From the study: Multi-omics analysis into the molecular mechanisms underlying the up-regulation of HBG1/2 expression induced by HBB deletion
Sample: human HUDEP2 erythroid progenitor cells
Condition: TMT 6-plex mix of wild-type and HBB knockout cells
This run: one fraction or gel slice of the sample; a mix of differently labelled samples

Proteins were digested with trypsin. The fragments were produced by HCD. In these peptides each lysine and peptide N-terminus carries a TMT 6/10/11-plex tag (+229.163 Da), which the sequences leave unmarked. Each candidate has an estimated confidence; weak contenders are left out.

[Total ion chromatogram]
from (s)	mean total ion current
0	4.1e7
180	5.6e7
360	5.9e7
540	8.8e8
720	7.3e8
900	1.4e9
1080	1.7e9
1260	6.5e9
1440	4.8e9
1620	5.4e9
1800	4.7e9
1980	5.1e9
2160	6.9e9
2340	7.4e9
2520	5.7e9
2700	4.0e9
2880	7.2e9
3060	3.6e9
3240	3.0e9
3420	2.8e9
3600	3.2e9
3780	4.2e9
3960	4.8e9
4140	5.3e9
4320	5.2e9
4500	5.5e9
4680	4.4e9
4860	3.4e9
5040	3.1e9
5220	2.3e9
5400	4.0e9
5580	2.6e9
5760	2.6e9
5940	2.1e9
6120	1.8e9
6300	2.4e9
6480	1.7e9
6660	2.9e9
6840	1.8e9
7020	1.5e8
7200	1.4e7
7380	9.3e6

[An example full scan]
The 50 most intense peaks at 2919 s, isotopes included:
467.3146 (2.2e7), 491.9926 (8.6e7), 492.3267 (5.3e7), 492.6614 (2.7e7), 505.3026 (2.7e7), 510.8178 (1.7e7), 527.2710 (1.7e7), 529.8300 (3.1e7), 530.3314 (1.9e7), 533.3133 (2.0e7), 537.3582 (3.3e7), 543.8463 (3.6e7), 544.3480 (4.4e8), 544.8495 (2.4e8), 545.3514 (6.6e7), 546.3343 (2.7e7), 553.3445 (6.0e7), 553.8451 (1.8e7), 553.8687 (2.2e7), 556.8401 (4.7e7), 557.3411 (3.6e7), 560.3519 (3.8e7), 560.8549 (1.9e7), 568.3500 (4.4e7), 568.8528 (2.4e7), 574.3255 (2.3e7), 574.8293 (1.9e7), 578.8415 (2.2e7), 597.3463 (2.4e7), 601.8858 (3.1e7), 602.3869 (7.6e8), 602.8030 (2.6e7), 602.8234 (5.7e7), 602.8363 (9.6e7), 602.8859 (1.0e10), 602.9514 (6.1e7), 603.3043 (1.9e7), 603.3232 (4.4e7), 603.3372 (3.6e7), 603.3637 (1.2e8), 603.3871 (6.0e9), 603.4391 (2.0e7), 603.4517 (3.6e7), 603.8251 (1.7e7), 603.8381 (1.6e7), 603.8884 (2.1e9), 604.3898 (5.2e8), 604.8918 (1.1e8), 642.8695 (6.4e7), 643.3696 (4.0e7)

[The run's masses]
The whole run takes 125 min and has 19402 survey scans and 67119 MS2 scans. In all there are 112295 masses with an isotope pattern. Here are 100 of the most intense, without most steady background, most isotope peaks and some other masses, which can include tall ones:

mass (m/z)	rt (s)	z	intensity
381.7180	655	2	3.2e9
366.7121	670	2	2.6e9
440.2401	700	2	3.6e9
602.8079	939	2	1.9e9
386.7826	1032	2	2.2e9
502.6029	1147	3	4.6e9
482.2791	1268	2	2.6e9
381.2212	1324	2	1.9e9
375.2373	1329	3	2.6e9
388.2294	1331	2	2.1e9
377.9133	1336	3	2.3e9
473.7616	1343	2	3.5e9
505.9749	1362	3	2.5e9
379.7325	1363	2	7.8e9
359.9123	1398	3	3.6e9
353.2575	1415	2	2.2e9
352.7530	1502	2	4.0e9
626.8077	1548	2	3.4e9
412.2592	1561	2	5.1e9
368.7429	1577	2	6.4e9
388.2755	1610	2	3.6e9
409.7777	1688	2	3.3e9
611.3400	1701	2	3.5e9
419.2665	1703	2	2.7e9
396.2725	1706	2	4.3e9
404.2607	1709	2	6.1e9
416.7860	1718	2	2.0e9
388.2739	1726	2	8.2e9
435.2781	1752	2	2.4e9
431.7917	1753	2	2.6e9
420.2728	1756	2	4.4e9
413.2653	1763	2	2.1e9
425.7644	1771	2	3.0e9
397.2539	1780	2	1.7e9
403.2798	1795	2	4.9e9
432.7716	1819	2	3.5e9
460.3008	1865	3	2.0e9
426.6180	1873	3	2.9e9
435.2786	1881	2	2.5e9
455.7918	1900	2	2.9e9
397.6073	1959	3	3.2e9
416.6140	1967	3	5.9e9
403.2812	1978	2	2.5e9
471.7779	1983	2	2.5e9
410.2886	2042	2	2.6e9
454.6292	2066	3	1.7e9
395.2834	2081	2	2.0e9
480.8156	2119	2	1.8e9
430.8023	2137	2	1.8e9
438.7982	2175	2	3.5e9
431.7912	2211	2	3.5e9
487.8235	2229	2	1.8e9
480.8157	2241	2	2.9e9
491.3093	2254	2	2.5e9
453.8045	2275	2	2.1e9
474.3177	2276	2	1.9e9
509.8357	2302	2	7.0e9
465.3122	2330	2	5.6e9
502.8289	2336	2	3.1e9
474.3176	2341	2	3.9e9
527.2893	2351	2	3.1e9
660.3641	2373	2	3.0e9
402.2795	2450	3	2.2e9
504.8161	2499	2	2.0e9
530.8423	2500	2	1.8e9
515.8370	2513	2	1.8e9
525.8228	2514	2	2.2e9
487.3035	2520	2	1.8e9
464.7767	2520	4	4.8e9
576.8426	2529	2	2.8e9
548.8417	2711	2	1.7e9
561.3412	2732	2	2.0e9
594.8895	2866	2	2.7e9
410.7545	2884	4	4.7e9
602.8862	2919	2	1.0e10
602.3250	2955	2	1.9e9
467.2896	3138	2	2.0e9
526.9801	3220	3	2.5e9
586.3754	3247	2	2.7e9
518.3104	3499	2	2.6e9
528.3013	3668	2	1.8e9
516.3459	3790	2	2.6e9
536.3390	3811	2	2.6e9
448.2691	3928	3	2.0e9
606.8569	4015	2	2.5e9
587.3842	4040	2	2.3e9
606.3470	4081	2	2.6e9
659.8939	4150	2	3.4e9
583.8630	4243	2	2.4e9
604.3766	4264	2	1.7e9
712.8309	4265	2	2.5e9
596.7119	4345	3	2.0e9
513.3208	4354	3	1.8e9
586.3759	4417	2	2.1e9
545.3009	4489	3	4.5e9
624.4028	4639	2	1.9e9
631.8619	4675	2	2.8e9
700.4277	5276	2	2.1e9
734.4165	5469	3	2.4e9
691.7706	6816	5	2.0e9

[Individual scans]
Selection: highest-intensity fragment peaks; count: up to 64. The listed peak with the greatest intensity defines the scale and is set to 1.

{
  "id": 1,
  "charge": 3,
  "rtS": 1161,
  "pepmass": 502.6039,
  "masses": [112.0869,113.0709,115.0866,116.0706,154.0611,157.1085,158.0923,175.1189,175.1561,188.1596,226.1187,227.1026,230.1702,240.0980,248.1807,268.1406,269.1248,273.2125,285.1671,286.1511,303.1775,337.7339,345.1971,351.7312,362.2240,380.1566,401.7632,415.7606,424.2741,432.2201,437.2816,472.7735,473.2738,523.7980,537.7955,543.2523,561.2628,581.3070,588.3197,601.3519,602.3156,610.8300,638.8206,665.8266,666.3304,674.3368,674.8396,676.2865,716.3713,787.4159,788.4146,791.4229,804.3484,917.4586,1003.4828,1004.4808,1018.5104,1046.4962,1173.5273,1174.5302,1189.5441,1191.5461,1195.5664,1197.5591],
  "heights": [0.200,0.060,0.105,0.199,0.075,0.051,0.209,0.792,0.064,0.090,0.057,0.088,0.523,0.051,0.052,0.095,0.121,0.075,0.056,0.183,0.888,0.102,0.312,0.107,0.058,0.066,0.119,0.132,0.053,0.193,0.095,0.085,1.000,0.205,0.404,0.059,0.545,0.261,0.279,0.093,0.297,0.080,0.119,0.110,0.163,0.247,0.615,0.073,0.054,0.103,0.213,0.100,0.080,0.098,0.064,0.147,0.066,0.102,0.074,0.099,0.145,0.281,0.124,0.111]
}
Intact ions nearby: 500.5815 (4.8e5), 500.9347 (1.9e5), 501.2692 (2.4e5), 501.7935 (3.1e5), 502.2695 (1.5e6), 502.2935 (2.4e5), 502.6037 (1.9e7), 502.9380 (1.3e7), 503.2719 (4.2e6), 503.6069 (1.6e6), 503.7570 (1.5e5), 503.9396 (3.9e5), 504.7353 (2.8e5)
Assignment: DKQDEEQR
Posterior probability: 0.99
Could also be: none found
Protein: Calreticulin (CALR, P27797)
Labelled peaks: y1 = 175.1189 | y2 = 303.1775 | y3 = 432.2201 | y4 = 561.2628 | y5 = 676.2865 | y6 = 804.3484 | y7^2 = 581.3070 | b1 = 345.1971 | b2^2 = 351.7312 | b3^2 = 415.7606 | b4^2 = 473.2738 | b5^2 = 537.7955 | b6^2 = 602.3156 | y1-18 = 157.1085 | y1-17 = 158.0923 | y2-18 = 285.1671 | y2-17 = 286.1511 | y4-18 = 543.2523 | internal KQD = 601.3519 | immonium R-17 = 112.0869 | whole tag = 230.1702

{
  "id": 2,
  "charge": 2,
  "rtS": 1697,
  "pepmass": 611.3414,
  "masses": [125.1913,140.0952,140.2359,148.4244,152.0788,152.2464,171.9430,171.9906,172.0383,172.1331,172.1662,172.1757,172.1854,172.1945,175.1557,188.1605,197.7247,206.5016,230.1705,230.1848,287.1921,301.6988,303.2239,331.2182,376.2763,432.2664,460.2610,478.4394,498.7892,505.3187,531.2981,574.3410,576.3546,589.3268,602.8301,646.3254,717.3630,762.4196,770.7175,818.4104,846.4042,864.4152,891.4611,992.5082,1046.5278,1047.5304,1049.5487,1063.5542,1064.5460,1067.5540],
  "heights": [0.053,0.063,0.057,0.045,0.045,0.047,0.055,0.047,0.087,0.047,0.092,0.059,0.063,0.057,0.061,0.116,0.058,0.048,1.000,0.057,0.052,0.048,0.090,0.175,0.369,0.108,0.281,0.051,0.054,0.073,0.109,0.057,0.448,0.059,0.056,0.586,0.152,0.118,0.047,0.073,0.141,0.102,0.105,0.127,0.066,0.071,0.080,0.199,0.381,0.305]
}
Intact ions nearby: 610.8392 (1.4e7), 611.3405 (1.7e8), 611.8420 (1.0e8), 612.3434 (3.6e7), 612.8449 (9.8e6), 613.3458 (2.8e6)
Assignment: TEADAEK
Posterior probability: 0.99
Could also be: none found
Protein: Nucleolin (NCL, P19338)
Labelled peaks: y1 = 376.2763 | y2 = 505.3187 | y3 = 576.3546 | y5 = 762.4196 | y6 = 891.4611 | b1 = 331.2182 | b2 = 460.2610 | b3 = 531.2981 | b4 = 646.3254 | b5 = 717.3630 | b6 = 846.4042 | a1 = 303.2239 | a2 = 432.2664 | a6 = 818.4104 | precursor-17^2 = 602.8301 | whole tag = 230.1705

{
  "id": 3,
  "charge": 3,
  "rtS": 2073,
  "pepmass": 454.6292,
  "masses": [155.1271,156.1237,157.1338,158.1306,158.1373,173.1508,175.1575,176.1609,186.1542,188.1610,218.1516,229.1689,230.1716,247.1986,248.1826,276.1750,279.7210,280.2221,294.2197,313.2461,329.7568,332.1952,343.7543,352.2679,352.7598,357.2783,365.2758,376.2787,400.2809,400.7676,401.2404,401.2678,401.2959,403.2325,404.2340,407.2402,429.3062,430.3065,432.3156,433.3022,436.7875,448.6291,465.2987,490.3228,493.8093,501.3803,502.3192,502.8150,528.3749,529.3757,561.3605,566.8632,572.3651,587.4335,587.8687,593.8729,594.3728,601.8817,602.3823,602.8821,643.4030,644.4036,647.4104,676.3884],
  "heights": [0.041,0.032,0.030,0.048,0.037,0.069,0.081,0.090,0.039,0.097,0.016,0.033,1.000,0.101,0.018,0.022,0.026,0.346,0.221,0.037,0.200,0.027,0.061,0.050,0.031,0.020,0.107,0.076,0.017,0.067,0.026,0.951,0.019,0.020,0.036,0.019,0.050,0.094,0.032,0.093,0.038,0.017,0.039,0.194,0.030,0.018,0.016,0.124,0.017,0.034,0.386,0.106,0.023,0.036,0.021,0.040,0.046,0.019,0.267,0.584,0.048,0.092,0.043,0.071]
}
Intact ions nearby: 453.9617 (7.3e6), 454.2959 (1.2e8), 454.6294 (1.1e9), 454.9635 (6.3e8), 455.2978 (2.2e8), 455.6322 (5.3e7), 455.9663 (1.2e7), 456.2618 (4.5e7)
Assignment: KVDAGGK
Posterior probability: 0.99
Could also be: none found
Protein: Large ribosomal subunit protein eL6 (RPL6, Q02878)
Labelled peaks: y1 = 376.2787 | y2 = 433.3022 | y3 = 490.3228 | y4 = 561.3605 | y5 = 676.3884 | b1 = 587.4335 | b1^2 = 294.2197 | b2^2 = 343.7543 | b3^2 = 401.2678 | b4^2 = 436.7875 | b5^2 = 465.2987 | b6^2 = 493.8093 | precursor-18^3 = 448.6291 | whole tag = 230.1716

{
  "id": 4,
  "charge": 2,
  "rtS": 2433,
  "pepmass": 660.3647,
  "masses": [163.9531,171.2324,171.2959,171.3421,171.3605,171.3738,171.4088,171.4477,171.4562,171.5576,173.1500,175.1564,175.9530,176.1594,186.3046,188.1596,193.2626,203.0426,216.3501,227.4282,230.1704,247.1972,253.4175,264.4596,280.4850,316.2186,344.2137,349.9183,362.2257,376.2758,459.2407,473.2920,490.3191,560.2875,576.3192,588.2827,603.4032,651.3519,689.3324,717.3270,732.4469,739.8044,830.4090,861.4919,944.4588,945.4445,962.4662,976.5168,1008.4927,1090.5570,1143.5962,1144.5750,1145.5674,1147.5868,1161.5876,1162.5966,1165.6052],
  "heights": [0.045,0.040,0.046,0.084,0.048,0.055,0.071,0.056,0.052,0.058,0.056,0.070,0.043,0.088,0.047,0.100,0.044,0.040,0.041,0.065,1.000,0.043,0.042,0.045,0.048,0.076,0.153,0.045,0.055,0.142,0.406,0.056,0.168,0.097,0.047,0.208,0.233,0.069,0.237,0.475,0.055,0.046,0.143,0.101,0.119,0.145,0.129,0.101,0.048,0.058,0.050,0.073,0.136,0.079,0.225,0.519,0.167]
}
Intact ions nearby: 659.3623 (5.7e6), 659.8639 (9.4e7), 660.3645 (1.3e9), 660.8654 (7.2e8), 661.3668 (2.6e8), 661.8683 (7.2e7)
Assignment: NDEELNK
Posterior probability: 0.99
Could also be: none found
Protein: Histone H2A type 1-B/E (H2AC4, P04908) (or a close relative)
Labelled peaks: y1 = 376.2758 | y2 = 490.3191 | y3 = 603.4032 | y4 = 732.4469 | y5 = 861.4919 | y6 = 976.5168 | b1 = 344.2137 | b2 = 459.2407 | b3 = 588.2827 | b4 = 717.3270 | b5 = 830.4090 | b6 = 944.4588 | y2-17 = 473.2920 | a1 = 316.2186 | a3 = 560.2875 | a4 = 689.3324 | whole tag = 230.1704

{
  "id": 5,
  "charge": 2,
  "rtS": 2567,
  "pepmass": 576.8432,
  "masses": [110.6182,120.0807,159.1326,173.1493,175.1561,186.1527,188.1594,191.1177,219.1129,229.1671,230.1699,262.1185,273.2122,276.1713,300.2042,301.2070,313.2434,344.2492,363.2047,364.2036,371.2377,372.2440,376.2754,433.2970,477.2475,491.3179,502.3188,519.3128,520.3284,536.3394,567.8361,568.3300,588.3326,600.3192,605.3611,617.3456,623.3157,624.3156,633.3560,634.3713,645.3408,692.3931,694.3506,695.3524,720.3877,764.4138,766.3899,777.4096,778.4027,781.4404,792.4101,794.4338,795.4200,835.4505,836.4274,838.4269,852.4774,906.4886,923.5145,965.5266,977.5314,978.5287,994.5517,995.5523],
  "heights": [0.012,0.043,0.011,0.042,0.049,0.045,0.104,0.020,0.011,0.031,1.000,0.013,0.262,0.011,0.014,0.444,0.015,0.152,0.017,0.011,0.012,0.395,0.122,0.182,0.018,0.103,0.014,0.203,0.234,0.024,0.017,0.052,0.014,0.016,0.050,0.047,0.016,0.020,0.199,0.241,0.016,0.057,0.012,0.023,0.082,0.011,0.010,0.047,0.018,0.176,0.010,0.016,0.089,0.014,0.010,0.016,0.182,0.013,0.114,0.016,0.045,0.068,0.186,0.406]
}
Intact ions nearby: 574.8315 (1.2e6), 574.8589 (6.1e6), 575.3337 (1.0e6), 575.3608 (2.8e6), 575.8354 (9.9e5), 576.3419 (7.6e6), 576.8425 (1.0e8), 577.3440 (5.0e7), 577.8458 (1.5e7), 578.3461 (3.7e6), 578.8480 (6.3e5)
Assignment: AAFNSGK
Posterior probability: 0.99
Could also be: none found
Protein: Glyceraldehyde-3-phosphate dehydrogenase (GAPDH, P04406)
Labelled peaks: y1 = 376.2754 | y2 = 433.2970 | y3 = 520.3284 | y4 = 634.3713 | y5 = 781.4404 | y6 = 852.4774 | b1 = 301.2070 | b2 = 372.2440 | b3 = 519.3128 | b4 = 633.3560 | b5 = 720.3877 | b6 = 777.4096 | y3-18 = 502.3188 | y4-17 = 617.3456 | y5-17 = 764.4138 | y6-17 = 835.4505 | a1 = 273.2122 | a2 = 344.2492 | a3 = 491.3179 | a4 = 605.3611 | a5 = 692.3931 | precursor-18^2 = 567.8361 | precursor-17^2 = 568.3300 | internal AF-28 = 191.1177 | internal AF = 219.1129 | internal FN = 262.1185 | immonium F = 120.0807 | whole tag = 230.1699

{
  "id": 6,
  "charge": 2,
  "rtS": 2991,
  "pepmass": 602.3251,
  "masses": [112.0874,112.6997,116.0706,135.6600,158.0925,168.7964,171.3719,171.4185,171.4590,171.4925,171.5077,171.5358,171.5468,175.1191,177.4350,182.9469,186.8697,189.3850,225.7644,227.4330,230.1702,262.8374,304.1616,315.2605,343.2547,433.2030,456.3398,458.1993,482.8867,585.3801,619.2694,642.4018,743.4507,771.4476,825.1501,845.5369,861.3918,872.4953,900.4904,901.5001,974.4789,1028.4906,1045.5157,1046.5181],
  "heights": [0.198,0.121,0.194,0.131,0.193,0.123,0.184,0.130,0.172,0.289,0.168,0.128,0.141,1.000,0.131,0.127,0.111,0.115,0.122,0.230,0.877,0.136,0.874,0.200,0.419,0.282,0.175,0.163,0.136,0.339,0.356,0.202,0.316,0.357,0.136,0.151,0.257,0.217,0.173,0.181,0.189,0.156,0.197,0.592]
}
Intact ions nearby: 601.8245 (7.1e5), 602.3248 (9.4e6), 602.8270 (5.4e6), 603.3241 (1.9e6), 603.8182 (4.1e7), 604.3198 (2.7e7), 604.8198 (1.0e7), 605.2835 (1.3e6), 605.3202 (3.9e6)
Assignment: LLEGEEER
Posterior probability: 0.99
Could also be: none found
Protein: Prelamin-A/C (LMNA, P02545) (or a close relative)
Labelled peaks: y1 = 175.1191 | y2 = 304.1616 | y3 = 433.2030 | y5 = 619.2694 | y7 = 861.3918 | b1 = 343.2547 | b2 = 456.3398 | b3 = 585.3801 | b4 = 642.4018 | b5 = 771.4476 | b6 = 900.4904 | y1-17 = 158.0925 | a1 = 315.2605 | a5 = 743.4507 | a6 = 872.4953 | immonium R-17 = 112.0874 | whole tag = 230.1702 | b6 M+1 = 901.5001

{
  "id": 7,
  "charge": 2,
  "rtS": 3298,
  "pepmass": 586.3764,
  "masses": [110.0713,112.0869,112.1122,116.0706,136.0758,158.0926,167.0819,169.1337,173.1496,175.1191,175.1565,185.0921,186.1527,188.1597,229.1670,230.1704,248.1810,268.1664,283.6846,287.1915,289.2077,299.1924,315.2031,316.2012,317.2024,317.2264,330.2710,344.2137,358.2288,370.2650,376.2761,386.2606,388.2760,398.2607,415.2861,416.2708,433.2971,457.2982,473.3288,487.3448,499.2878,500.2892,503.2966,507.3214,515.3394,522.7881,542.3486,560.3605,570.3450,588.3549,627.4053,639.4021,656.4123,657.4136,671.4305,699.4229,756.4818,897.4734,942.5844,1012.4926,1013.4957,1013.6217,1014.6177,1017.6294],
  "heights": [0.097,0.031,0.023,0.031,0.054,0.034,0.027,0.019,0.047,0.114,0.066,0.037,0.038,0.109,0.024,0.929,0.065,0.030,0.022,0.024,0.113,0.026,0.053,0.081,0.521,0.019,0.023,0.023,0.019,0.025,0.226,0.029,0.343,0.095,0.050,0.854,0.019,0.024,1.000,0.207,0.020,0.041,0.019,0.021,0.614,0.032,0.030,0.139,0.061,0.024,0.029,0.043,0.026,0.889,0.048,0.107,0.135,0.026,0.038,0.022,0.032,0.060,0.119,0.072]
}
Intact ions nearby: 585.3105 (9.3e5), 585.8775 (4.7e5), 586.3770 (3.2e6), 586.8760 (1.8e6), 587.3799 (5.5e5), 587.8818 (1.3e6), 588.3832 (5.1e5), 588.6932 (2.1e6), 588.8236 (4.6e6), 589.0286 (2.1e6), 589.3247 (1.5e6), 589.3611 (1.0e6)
Assignment: SVVPSPK
Posterior probability: 0.99
Could also be: none found
Protein: Tubulin beta chain (TUBB, P07437) (or a close relative)
Labelled peaks: y1 = 376.2761 | y2 = 473.3288 | y3 = 560.3605 | y4 = 657.4136 | y5 = 756.4818 | b1 = 317.2024 | b2 = 416.2708 | b3 = 515.3394 | b5 = 699.4229 | y3-18 = 542.3486 | y4-18 = 639.4021 | b2-18 = 398.2607 | a1 = 289.2077 | a2 = 388.2760 | a3 = 487.3448 | a5 = 671.4305 | internal PS-18 = 167.0819 | internal PS = 185.0921 | whole tag = 230.1704

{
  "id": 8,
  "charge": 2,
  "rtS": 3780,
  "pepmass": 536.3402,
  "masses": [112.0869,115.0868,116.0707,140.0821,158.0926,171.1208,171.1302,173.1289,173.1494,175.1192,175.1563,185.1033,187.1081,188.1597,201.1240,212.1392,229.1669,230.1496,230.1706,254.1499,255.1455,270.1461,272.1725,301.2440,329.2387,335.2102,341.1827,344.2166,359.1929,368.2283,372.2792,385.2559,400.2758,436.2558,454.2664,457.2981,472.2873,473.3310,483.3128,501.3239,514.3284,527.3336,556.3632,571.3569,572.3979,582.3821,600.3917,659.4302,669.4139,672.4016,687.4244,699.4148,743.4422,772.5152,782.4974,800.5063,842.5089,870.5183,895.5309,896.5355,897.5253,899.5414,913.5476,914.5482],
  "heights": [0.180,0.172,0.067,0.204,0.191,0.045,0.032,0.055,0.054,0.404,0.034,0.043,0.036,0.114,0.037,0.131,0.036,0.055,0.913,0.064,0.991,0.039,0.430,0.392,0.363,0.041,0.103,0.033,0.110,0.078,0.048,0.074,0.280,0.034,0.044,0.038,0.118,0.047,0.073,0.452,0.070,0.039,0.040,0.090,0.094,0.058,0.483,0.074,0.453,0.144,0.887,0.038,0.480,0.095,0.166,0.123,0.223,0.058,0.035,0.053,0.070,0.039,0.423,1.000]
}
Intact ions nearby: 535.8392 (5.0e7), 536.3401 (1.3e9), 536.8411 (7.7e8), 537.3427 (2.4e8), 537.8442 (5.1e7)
Assignment: VATVSLPR
Posterior probability: 0.99
Could also be: none found
Protein: Trypsin (P00761, Sus scrofa), a common contaminant
Labelled peaks: y1 = 175.1192 | y2 = 272.1725 | y3 = 385.2559 | y4 = 472.2873 | y5 = 571.3569 | y6 = 672.4016 | y7 = 743.4422 | b1 = 329.2387 | b2 = 400.2758 | b3 = 501.3239 | b4 = 600.3917 | b5 = 687.4244 | b6 = 800.5063 | y1-17 = 158.0926 | y2-17 = 255.1455 | y3-17 = 368.2283 | b3-18 = 483.3128 | b4-18 = 582.3821 | b5-18 = 669.4139 | b6-18 = 782.4974 | a1 = 301.2440 | a2 = 372.2792 | a3 = 473.3310 | a4 = 572.3979 | a5 = 659.4302 | a6 = 772.5152 | precursor-18^2 = 527.3336 | internal TV-28 = 173.1289 | internal VS = 187.1081 | internal TV = 201.1240 | internal ATVS = 359.1929 | immonium R-17 = 112.0869 | whole tag = 230.1706

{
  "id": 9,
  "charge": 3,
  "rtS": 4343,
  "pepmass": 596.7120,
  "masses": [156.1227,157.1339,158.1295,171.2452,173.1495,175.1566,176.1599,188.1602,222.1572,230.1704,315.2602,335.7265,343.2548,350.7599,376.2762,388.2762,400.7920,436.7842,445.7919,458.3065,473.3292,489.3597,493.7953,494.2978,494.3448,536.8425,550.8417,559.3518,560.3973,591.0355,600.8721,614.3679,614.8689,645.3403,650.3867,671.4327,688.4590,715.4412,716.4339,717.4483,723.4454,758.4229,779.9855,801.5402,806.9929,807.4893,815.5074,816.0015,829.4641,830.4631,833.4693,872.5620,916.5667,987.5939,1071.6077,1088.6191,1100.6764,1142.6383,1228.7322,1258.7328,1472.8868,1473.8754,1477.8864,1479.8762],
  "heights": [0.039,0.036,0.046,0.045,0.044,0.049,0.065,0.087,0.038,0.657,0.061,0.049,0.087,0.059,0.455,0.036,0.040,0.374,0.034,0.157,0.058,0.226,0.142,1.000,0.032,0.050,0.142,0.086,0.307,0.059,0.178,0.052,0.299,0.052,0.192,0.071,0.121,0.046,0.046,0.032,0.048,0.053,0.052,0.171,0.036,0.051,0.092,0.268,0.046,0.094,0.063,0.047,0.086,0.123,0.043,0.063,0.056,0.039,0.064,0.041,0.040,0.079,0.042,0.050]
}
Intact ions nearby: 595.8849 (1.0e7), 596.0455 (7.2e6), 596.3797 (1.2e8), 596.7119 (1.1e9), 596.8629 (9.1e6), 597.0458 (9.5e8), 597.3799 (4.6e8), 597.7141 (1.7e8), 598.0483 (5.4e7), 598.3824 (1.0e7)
Assignment: LKGDDLQAIK
Posterior probability: 0.99
Could also be: none found
Protein: Heterogeneous nuclear ribonucleoproteins C1/C2 (HNRNPC, P07910) (or a close relative)
Labelled peaks: y1 = 376.2762 | y2 = 489.3597 | y3 = 560.3973 | y4 = 688.4590 | y5 = 801.5402 | y6 = 916.5667 | y8 = 1088.6191 | y9^2 = 723.4454 | b1 = 343.2548 | b2^2 = 350.7599 | b4 = 872.5620 | b4^2 = 436.7842 | b5 = 987.5939 | b5^2 = 494.2978 | b6 = 1100.6764 | b6^2 = 550.8417 | b7 = 1228.7322 | b7^2 = 614.8689 | b8^2 = 650.3867 | y4-17 = 671.4327 | a1 = 315.2602 | precursor-17^3 = 591.0355 | internal KGDD = 645.3403 | whole tag = 230.1704

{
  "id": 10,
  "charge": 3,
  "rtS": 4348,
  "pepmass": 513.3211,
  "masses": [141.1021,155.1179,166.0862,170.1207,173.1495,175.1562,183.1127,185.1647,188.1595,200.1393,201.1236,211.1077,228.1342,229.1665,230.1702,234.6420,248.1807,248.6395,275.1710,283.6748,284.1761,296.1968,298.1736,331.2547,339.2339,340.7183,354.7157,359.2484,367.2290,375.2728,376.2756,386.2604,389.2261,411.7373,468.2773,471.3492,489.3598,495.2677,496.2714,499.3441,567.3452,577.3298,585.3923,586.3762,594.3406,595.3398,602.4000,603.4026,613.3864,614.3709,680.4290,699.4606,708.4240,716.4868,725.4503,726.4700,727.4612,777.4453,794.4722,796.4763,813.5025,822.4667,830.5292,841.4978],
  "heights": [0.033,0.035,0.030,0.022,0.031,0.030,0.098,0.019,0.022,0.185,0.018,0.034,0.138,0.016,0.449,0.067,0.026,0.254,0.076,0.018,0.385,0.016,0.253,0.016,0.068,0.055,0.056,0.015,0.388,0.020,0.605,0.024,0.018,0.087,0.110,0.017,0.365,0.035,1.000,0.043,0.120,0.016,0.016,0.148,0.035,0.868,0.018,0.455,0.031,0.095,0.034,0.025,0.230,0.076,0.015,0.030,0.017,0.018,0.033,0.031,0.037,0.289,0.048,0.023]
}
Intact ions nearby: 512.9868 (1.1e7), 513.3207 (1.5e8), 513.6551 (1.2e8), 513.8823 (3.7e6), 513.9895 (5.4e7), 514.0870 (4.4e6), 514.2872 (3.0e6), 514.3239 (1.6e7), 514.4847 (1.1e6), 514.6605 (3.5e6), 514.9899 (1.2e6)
Assignment: HEVININLK
Posterior probability: 0.99
Could also be: none found
Protein: Glutathione S-transferase omega-1 (GSTO1, P78417)
Labelled peaks: y1 = 376.2756 | y2 = 489.3598 | y3 = 603.4026 | y4 = 716.4868 | y5 = 830.5292 | b1 = 367.2290 | b2 = 496.2714 | b2^2 = 248.6395 | b3 = 595.3398 | b3^2 = 298.1736 | b4 = 708.4240 | b4^2 = 354.7157 | b5 = 822.4667 | b5^2 = 411.7373 | b6^2 = 468.2773 | y1-17 = 359.2484 | y2-18 = 471.3492 | y3-18 = 585.3923 | y4-17 = 699.4606 | y5-17 = 813.5025 | b3-18 = 577.3298 | a1 = 339.2339 | a3 = 567.3452 | a4 = 680.4290 | a5 = 794.4722 | internal IN-28 = 200.1393 | internal IN = 228.1342 | whole tag = 230.1702

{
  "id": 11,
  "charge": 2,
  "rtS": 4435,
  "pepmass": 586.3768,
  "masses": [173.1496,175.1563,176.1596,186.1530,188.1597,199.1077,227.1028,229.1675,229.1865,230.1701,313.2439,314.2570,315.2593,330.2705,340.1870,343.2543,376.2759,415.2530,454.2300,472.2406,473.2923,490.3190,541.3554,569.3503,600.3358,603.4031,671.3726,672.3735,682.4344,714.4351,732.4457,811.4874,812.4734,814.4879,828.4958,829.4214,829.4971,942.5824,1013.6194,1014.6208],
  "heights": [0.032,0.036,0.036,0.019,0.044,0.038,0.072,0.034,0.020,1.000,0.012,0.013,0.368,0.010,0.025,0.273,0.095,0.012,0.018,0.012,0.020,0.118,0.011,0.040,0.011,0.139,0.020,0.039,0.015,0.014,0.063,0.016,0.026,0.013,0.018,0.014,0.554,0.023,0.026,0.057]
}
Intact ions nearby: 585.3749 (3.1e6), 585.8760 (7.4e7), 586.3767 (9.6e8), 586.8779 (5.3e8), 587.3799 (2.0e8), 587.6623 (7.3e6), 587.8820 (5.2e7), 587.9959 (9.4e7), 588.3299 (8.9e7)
Assignment: IPELGGK
Posterior probability: 0.99
Could also be: none found
Protein: Histone-lysine N-methyltransferase 2C (KMT2C, Q8NEZ4)
Labelled peaks: y1 = 376.2759 | y3 = 490.3190 | y4 = 603.4031 | y5 = 732.4457 | y6 = 829.4971 | y6^2 = 415.2530 | b1 = 343.2543 | b3 = 569.3503 | b4 = 682.4344 | y3-17 = 473.2923 | y5-18 = 714.4351 | y6-18 = 811.4874 | y6-17 = 812.4734 | a1 = 315.2593 | a3 = 541.3554 | internal PE-28 = 199.1077 | internal PE = 227.1028 | internal PEL = 340.1870 | internal PELGG = 454.2300 | whole tag = 230.1701

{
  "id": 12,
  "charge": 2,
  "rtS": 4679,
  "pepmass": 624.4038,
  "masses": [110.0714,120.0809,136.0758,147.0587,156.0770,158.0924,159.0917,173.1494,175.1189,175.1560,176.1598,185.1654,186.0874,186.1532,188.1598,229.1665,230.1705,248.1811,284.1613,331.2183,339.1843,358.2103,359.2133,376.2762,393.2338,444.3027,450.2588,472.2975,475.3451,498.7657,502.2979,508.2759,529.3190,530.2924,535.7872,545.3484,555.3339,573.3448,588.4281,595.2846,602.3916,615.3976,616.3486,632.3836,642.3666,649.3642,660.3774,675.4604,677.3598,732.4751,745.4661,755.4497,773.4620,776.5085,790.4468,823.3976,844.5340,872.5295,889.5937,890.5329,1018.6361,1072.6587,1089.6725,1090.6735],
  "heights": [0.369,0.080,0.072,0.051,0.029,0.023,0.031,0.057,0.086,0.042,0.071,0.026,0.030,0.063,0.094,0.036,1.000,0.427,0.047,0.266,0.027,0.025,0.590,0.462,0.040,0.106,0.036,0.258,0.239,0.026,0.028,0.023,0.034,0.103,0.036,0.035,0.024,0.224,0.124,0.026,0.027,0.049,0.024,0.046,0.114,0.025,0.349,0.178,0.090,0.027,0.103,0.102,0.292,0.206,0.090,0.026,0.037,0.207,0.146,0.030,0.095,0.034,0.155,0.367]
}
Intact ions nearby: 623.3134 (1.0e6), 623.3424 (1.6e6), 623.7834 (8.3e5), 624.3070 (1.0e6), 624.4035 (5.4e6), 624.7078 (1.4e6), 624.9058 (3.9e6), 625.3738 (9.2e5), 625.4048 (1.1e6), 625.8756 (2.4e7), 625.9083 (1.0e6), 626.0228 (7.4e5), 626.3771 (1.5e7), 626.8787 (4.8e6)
Assignment: ELTSLVK
Posterior probability: 0.99
Could also be: none found
Protein: Isoform 2 of Histone deacetylase complex subunit SAP18 (SAP18, O00422-2) (or a close relative)
Labelled peaks: y1 = 376.2762 | y2 = 475.3451 | y3 = 588.4281 | y4 = 675.4604 | y5 = 776.5085 | y6 = 889.5937 | b1 = 359.2133 | b2 = 472.2975 | b3 = 573.3448 | b4 = 660.3774 | b5 = 773.4620 | b6 = 872.5295 | b3-18 = 555.3339 | b4-18 = 642.3666 | b5-18 = 755.4497 | a1 = 331.2183 | a2 = 444.3027 | a3 = 545.3484 | a4 = 632.3836 | a5 = 745.4661 | a6 = 844.5340 | precursor-18^2 = 615.3976 | whole tag = 230.1705

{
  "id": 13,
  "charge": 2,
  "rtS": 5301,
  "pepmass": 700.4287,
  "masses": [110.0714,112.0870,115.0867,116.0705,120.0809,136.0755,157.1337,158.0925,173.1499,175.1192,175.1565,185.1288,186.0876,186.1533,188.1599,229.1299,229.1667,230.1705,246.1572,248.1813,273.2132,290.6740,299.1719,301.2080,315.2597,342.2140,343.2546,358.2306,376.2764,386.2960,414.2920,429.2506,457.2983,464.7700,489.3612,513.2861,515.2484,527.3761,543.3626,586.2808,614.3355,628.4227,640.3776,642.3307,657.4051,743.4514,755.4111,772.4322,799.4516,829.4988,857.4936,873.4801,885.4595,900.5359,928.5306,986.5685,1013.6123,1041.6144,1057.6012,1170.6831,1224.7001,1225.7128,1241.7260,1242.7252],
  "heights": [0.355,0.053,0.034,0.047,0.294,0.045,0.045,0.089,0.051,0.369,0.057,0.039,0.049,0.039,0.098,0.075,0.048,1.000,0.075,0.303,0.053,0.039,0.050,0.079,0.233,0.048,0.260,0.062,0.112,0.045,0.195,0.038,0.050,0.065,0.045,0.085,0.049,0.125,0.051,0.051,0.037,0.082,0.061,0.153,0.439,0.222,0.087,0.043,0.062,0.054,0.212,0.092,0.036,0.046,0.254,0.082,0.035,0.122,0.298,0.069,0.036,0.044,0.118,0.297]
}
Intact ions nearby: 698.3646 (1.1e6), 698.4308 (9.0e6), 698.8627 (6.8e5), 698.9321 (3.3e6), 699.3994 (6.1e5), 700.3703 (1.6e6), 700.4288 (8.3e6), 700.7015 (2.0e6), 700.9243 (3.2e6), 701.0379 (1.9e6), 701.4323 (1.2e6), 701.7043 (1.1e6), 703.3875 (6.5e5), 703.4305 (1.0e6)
Assignment: IALTDNALIAR
Posterior probability: 0.99
Could also be: none found
Protein: Large ribosomal subunit protein uL30 (RPL7, P18124)
Labelled peaks: y1 = 175.1192 | y2 = 246.1572 | y5 = 543.3626 | y6 = 657.4051 | y7 = 772.4322 | y8 = 873.4801 | y9 = 986.5685 | y10 = 1057.6012 | b1 = 343.2546 | b2 = 414.2920 | b3 = 527.3761 | b4 = 628.4227 | b5 = 743.4514 | b6 = 857.4936 | b7 = 928.5306 | b8 = 1041.6144 | y1-17 = 158.0925 | y2-17 = 229.1299 | y3-17 = 342.2140 | y6-17 = 640.3776 | y7-17 = 755.4111 | a1 = 315.2597 | a2 = 386.2960 | a6 = 829.4988 | a7 = 900.5359 | internal AL-28 = 157.1337 | internal AL = 185.1288 | internal NA = 186.0876 | internal NAL = 299.1719 | immonium R-17 = 112.0870 | whole tag = 230.1705

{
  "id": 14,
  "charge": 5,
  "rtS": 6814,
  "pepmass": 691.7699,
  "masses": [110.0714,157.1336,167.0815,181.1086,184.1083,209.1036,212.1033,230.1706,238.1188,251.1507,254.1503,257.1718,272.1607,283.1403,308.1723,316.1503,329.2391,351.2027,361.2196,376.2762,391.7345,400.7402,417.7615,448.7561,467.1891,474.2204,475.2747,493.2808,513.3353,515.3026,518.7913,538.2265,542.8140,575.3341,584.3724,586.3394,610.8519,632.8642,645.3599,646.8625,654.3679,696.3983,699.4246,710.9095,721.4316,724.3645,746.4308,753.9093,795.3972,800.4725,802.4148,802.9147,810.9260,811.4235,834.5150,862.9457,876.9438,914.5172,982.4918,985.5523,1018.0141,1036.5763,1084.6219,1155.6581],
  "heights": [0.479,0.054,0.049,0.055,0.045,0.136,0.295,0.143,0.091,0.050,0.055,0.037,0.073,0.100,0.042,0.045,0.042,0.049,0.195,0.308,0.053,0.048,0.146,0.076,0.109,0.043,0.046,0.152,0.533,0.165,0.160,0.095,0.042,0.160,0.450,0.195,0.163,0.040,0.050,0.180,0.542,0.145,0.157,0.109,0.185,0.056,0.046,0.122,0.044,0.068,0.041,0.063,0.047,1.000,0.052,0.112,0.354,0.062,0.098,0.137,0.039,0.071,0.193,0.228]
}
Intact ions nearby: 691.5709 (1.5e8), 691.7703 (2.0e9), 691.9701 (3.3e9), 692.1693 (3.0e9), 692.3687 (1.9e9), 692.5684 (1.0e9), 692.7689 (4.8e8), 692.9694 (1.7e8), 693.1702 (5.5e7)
Assignment: VADALTNAVAHVDDMPNALSALSDLHAHK
Posterior probability: 0.99
Could also be: none found
Protein: Hemoglobin subunit alpha (HBA1, P69905) (or a close relative)
Labelled peaks: y1 = 376.2762 | y2 = 513.3353 | y2^2 = 257.1718 | y3 = 584.3724 | y4 = 721.4316 | y4^2 = 361.2196 | y5 = 834.5150 | y5^2 = 417.7615 | y6^2 = 475.2747 | y7 = 1036.5763 | y7^2 = 518.7913 | y8^2 = 575.3341 | y9^2 = 610.8519 | y10^2 = 654.3679 | y11^2 = 710.9095 | y12^2 = 746.4308 | b1 = 329.2391 | b3 = 515.3026 | b4 = 586.3394 | b5 = 699.4246 | b6 = 800.4725 | b7 = 914.5172 | b8 = 985.5523 | b9 = 1084.6219 | b10 = 1155.6581 | b11^2 = 646.8625 | b12^2 = 696.3983 | b13^2 = 753.9093 | b14^2 = 811.4235 | b15^2 = 876.9438 | b17^2 = 982.4918 | b18^2 = 1018.0141 | y10-18^2 = 645.3599 | b14-18^2 = 802.4148 | b14-17^2 = 802.9147 | internal AH-28 = 181.1086 | internal PN-28 = 184.1083 | internal AH = 209.1036 | internal PN = 212.1033 | internal LH = 251.1507 | internal ALS-18 = 254.1503 | internal ALS = 272.1607 | internal PNA = 283.1403 | internal VAH = 308.1723 | internal LSD = 316.1503 | internal HVDD = 467.1891 | immonium H = 110.0714 | whole tag = 230.1706

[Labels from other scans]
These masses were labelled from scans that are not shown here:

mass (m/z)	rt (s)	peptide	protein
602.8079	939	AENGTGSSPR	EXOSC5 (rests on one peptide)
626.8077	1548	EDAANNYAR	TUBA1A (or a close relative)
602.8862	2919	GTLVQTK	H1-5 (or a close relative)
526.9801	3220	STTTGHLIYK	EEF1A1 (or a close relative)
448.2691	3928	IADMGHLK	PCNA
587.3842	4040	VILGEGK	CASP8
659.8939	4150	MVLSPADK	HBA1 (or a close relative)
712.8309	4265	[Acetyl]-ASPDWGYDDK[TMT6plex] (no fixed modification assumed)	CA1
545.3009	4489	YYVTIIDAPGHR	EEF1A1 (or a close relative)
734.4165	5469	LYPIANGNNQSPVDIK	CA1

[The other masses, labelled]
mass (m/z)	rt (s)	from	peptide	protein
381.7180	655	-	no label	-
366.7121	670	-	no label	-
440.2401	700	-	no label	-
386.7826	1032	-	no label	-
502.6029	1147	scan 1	DKQDEEQR	CALR
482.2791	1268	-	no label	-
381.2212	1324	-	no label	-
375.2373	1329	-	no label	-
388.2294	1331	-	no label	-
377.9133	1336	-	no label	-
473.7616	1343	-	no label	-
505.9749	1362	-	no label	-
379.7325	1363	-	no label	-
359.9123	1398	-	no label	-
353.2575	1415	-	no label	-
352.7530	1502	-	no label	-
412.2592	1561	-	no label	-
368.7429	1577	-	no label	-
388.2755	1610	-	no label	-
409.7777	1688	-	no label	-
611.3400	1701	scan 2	TEADAEK	NCL
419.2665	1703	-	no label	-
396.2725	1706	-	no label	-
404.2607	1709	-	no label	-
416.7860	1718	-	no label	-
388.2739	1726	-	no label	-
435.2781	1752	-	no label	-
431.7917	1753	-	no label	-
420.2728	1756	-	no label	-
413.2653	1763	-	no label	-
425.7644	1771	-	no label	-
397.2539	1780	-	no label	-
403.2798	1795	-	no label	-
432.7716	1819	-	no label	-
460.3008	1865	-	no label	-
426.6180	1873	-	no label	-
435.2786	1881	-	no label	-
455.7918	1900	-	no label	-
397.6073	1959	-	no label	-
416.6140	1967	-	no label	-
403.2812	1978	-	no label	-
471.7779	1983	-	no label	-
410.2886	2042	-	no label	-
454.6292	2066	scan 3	KVDAGGK	RPL6
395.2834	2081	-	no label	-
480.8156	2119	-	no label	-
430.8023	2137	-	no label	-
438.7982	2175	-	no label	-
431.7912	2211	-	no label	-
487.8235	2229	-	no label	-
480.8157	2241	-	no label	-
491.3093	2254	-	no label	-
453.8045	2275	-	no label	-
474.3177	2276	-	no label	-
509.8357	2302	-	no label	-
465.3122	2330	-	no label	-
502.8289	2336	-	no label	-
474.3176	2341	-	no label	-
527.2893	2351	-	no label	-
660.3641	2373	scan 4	NDEELNK	H2AC4 (or a close relative)
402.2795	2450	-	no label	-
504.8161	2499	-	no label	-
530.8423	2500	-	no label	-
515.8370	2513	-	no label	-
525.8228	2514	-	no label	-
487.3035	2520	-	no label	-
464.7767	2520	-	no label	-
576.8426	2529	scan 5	AAFNSGK	GAPDH
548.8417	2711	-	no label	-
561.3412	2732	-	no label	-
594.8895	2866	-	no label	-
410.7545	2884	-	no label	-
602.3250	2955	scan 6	LLEGEEER	LMNA (or a close relative)
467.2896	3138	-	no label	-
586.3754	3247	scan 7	SVVPSPK	TUBB (or a close relative)
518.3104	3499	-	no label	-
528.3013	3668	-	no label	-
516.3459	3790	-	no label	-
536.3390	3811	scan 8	VATVSLPR	Trypsin (P00761) of Sus scrofa, a contaminant
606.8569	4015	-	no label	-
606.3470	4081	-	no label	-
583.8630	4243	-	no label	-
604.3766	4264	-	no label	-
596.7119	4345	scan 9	LKGDDLQAIK	HNRNPC (or a close relative)
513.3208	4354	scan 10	HEVININLK	GSTO1
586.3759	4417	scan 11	IPELGGK	KMT2C
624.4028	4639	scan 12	ELTSLVK	SAP18 (or a close relative)
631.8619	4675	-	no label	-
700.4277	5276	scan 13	IALTDNALIAR	RPL7
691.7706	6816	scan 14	VADALTNAVAHVDDMPNALSALSDLHAHK	HBA1 (or a close relative)

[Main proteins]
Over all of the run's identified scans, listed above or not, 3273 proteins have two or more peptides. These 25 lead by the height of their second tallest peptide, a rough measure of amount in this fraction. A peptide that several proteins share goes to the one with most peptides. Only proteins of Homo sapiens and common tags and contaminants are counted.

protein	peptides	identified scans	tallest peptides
Elongation factor 1-alpha 1 (EEF1A1, P68104) (or a close relative)	22	49	4.5e9 2.5e9 1.3e9
Carbonic anhydrase 1 (CA1, P00915)	20	35	2.5e9 2.4e9 3.4e8
Hemoglobin subunit alpha (HBA1, P69905)	20	79	3.4e9 2.0e9 1.5e8
Glyceraldehyde-3-phosphate dehydrogenase (GAPDH, P04406)	16	43	2.8e9 1.7e9 1.4e9
Nucleolin (NCL, P19338)	11	27	3.5e9 1.7e9 1.6e9
Heterogeneous nuclear ribonucleoproteins C1/C2 (HNRNPC, P07910)	8	44	2.0e9 1.1e9 1.0e9
Tubulin alpha-1A chain (TUBA1A, Q71U36) (or a close relative)	19	36	3.4e9 1.1e9 8.9e8
Large ribosomal subunit protein uL5 (RPL11, P62913)	5	14	1.5e9 1.1e9 5.2e6
Nucleophosmin (NPM1, P06748)	5	11	1.5e9 1.1e9 1.4e8
Galectin-3 (LGALS3, P17931)	4	8	1.4e9 1.1e9 8.9e7
Heat shock protein HSP 90-beta (HSP90AB1, P08238)	24	43	1.3e9 1.0e9 9.2e8
Prelamin-A/C (LMNA, P02545)	19	35	1.9e9 9.9e8 3.3e8
Eukaryotic initiation factor 4A-I (EIF4A1, P60842)	9	19	1.6e9 9.8e8 1.5e8
Histone H4 (H4C1, P62805)	11	40	3.2e9 9.6e8 2.4e8
Heat shock protein HSP 90-alpha (HSP90AA1, P07900)	12	39	1.1e9 8.8e8 7.6e8
10 kDa heat shock protein, mitochondrial (HSPE1, P61604)	7	32	1.6e9 8.1e8 2.5e8
Large ribosomal subunit protein uL4 (RPL4, P36578)	7	25	9.3e8 7.7e8 1.7e7
Transcription intermediary factor 1-beta (TRIM28, Q13263)	8	11	8.0e8 7.7e8 1.5e7
Small ribosomal subunit protein eS1 (RPS3A, P61247)	10	31	1.3e9 7.6e8 3.8e8
Chloride intracellular channel protein 1 (CLIC1, O00299)	6	15	1.4e9 7.4e8 5.6e7
Small ribosomal subunit protein uS3 (RPS3, P23396)	6	31	7.8e8 7.3e8 4.7e6
Large ribosomal subunit protein uL30 (RPL7, P18124)	7	17	2.1e9 7.2e8 5.1e8
Large ribosomal subunit protein eL6 (RPL6, Q02878)	7	9	1.7e9 7.2e8 5.5e6
Histone H1.5 (H1-5, P16401)	9	26	1.0e10 6.9e8 5.1e8
Heterogeneous nuclear ribonucleoprotein K (HNRNPK, P61978)	11	22	1.6e9 6.6e8 3.7e8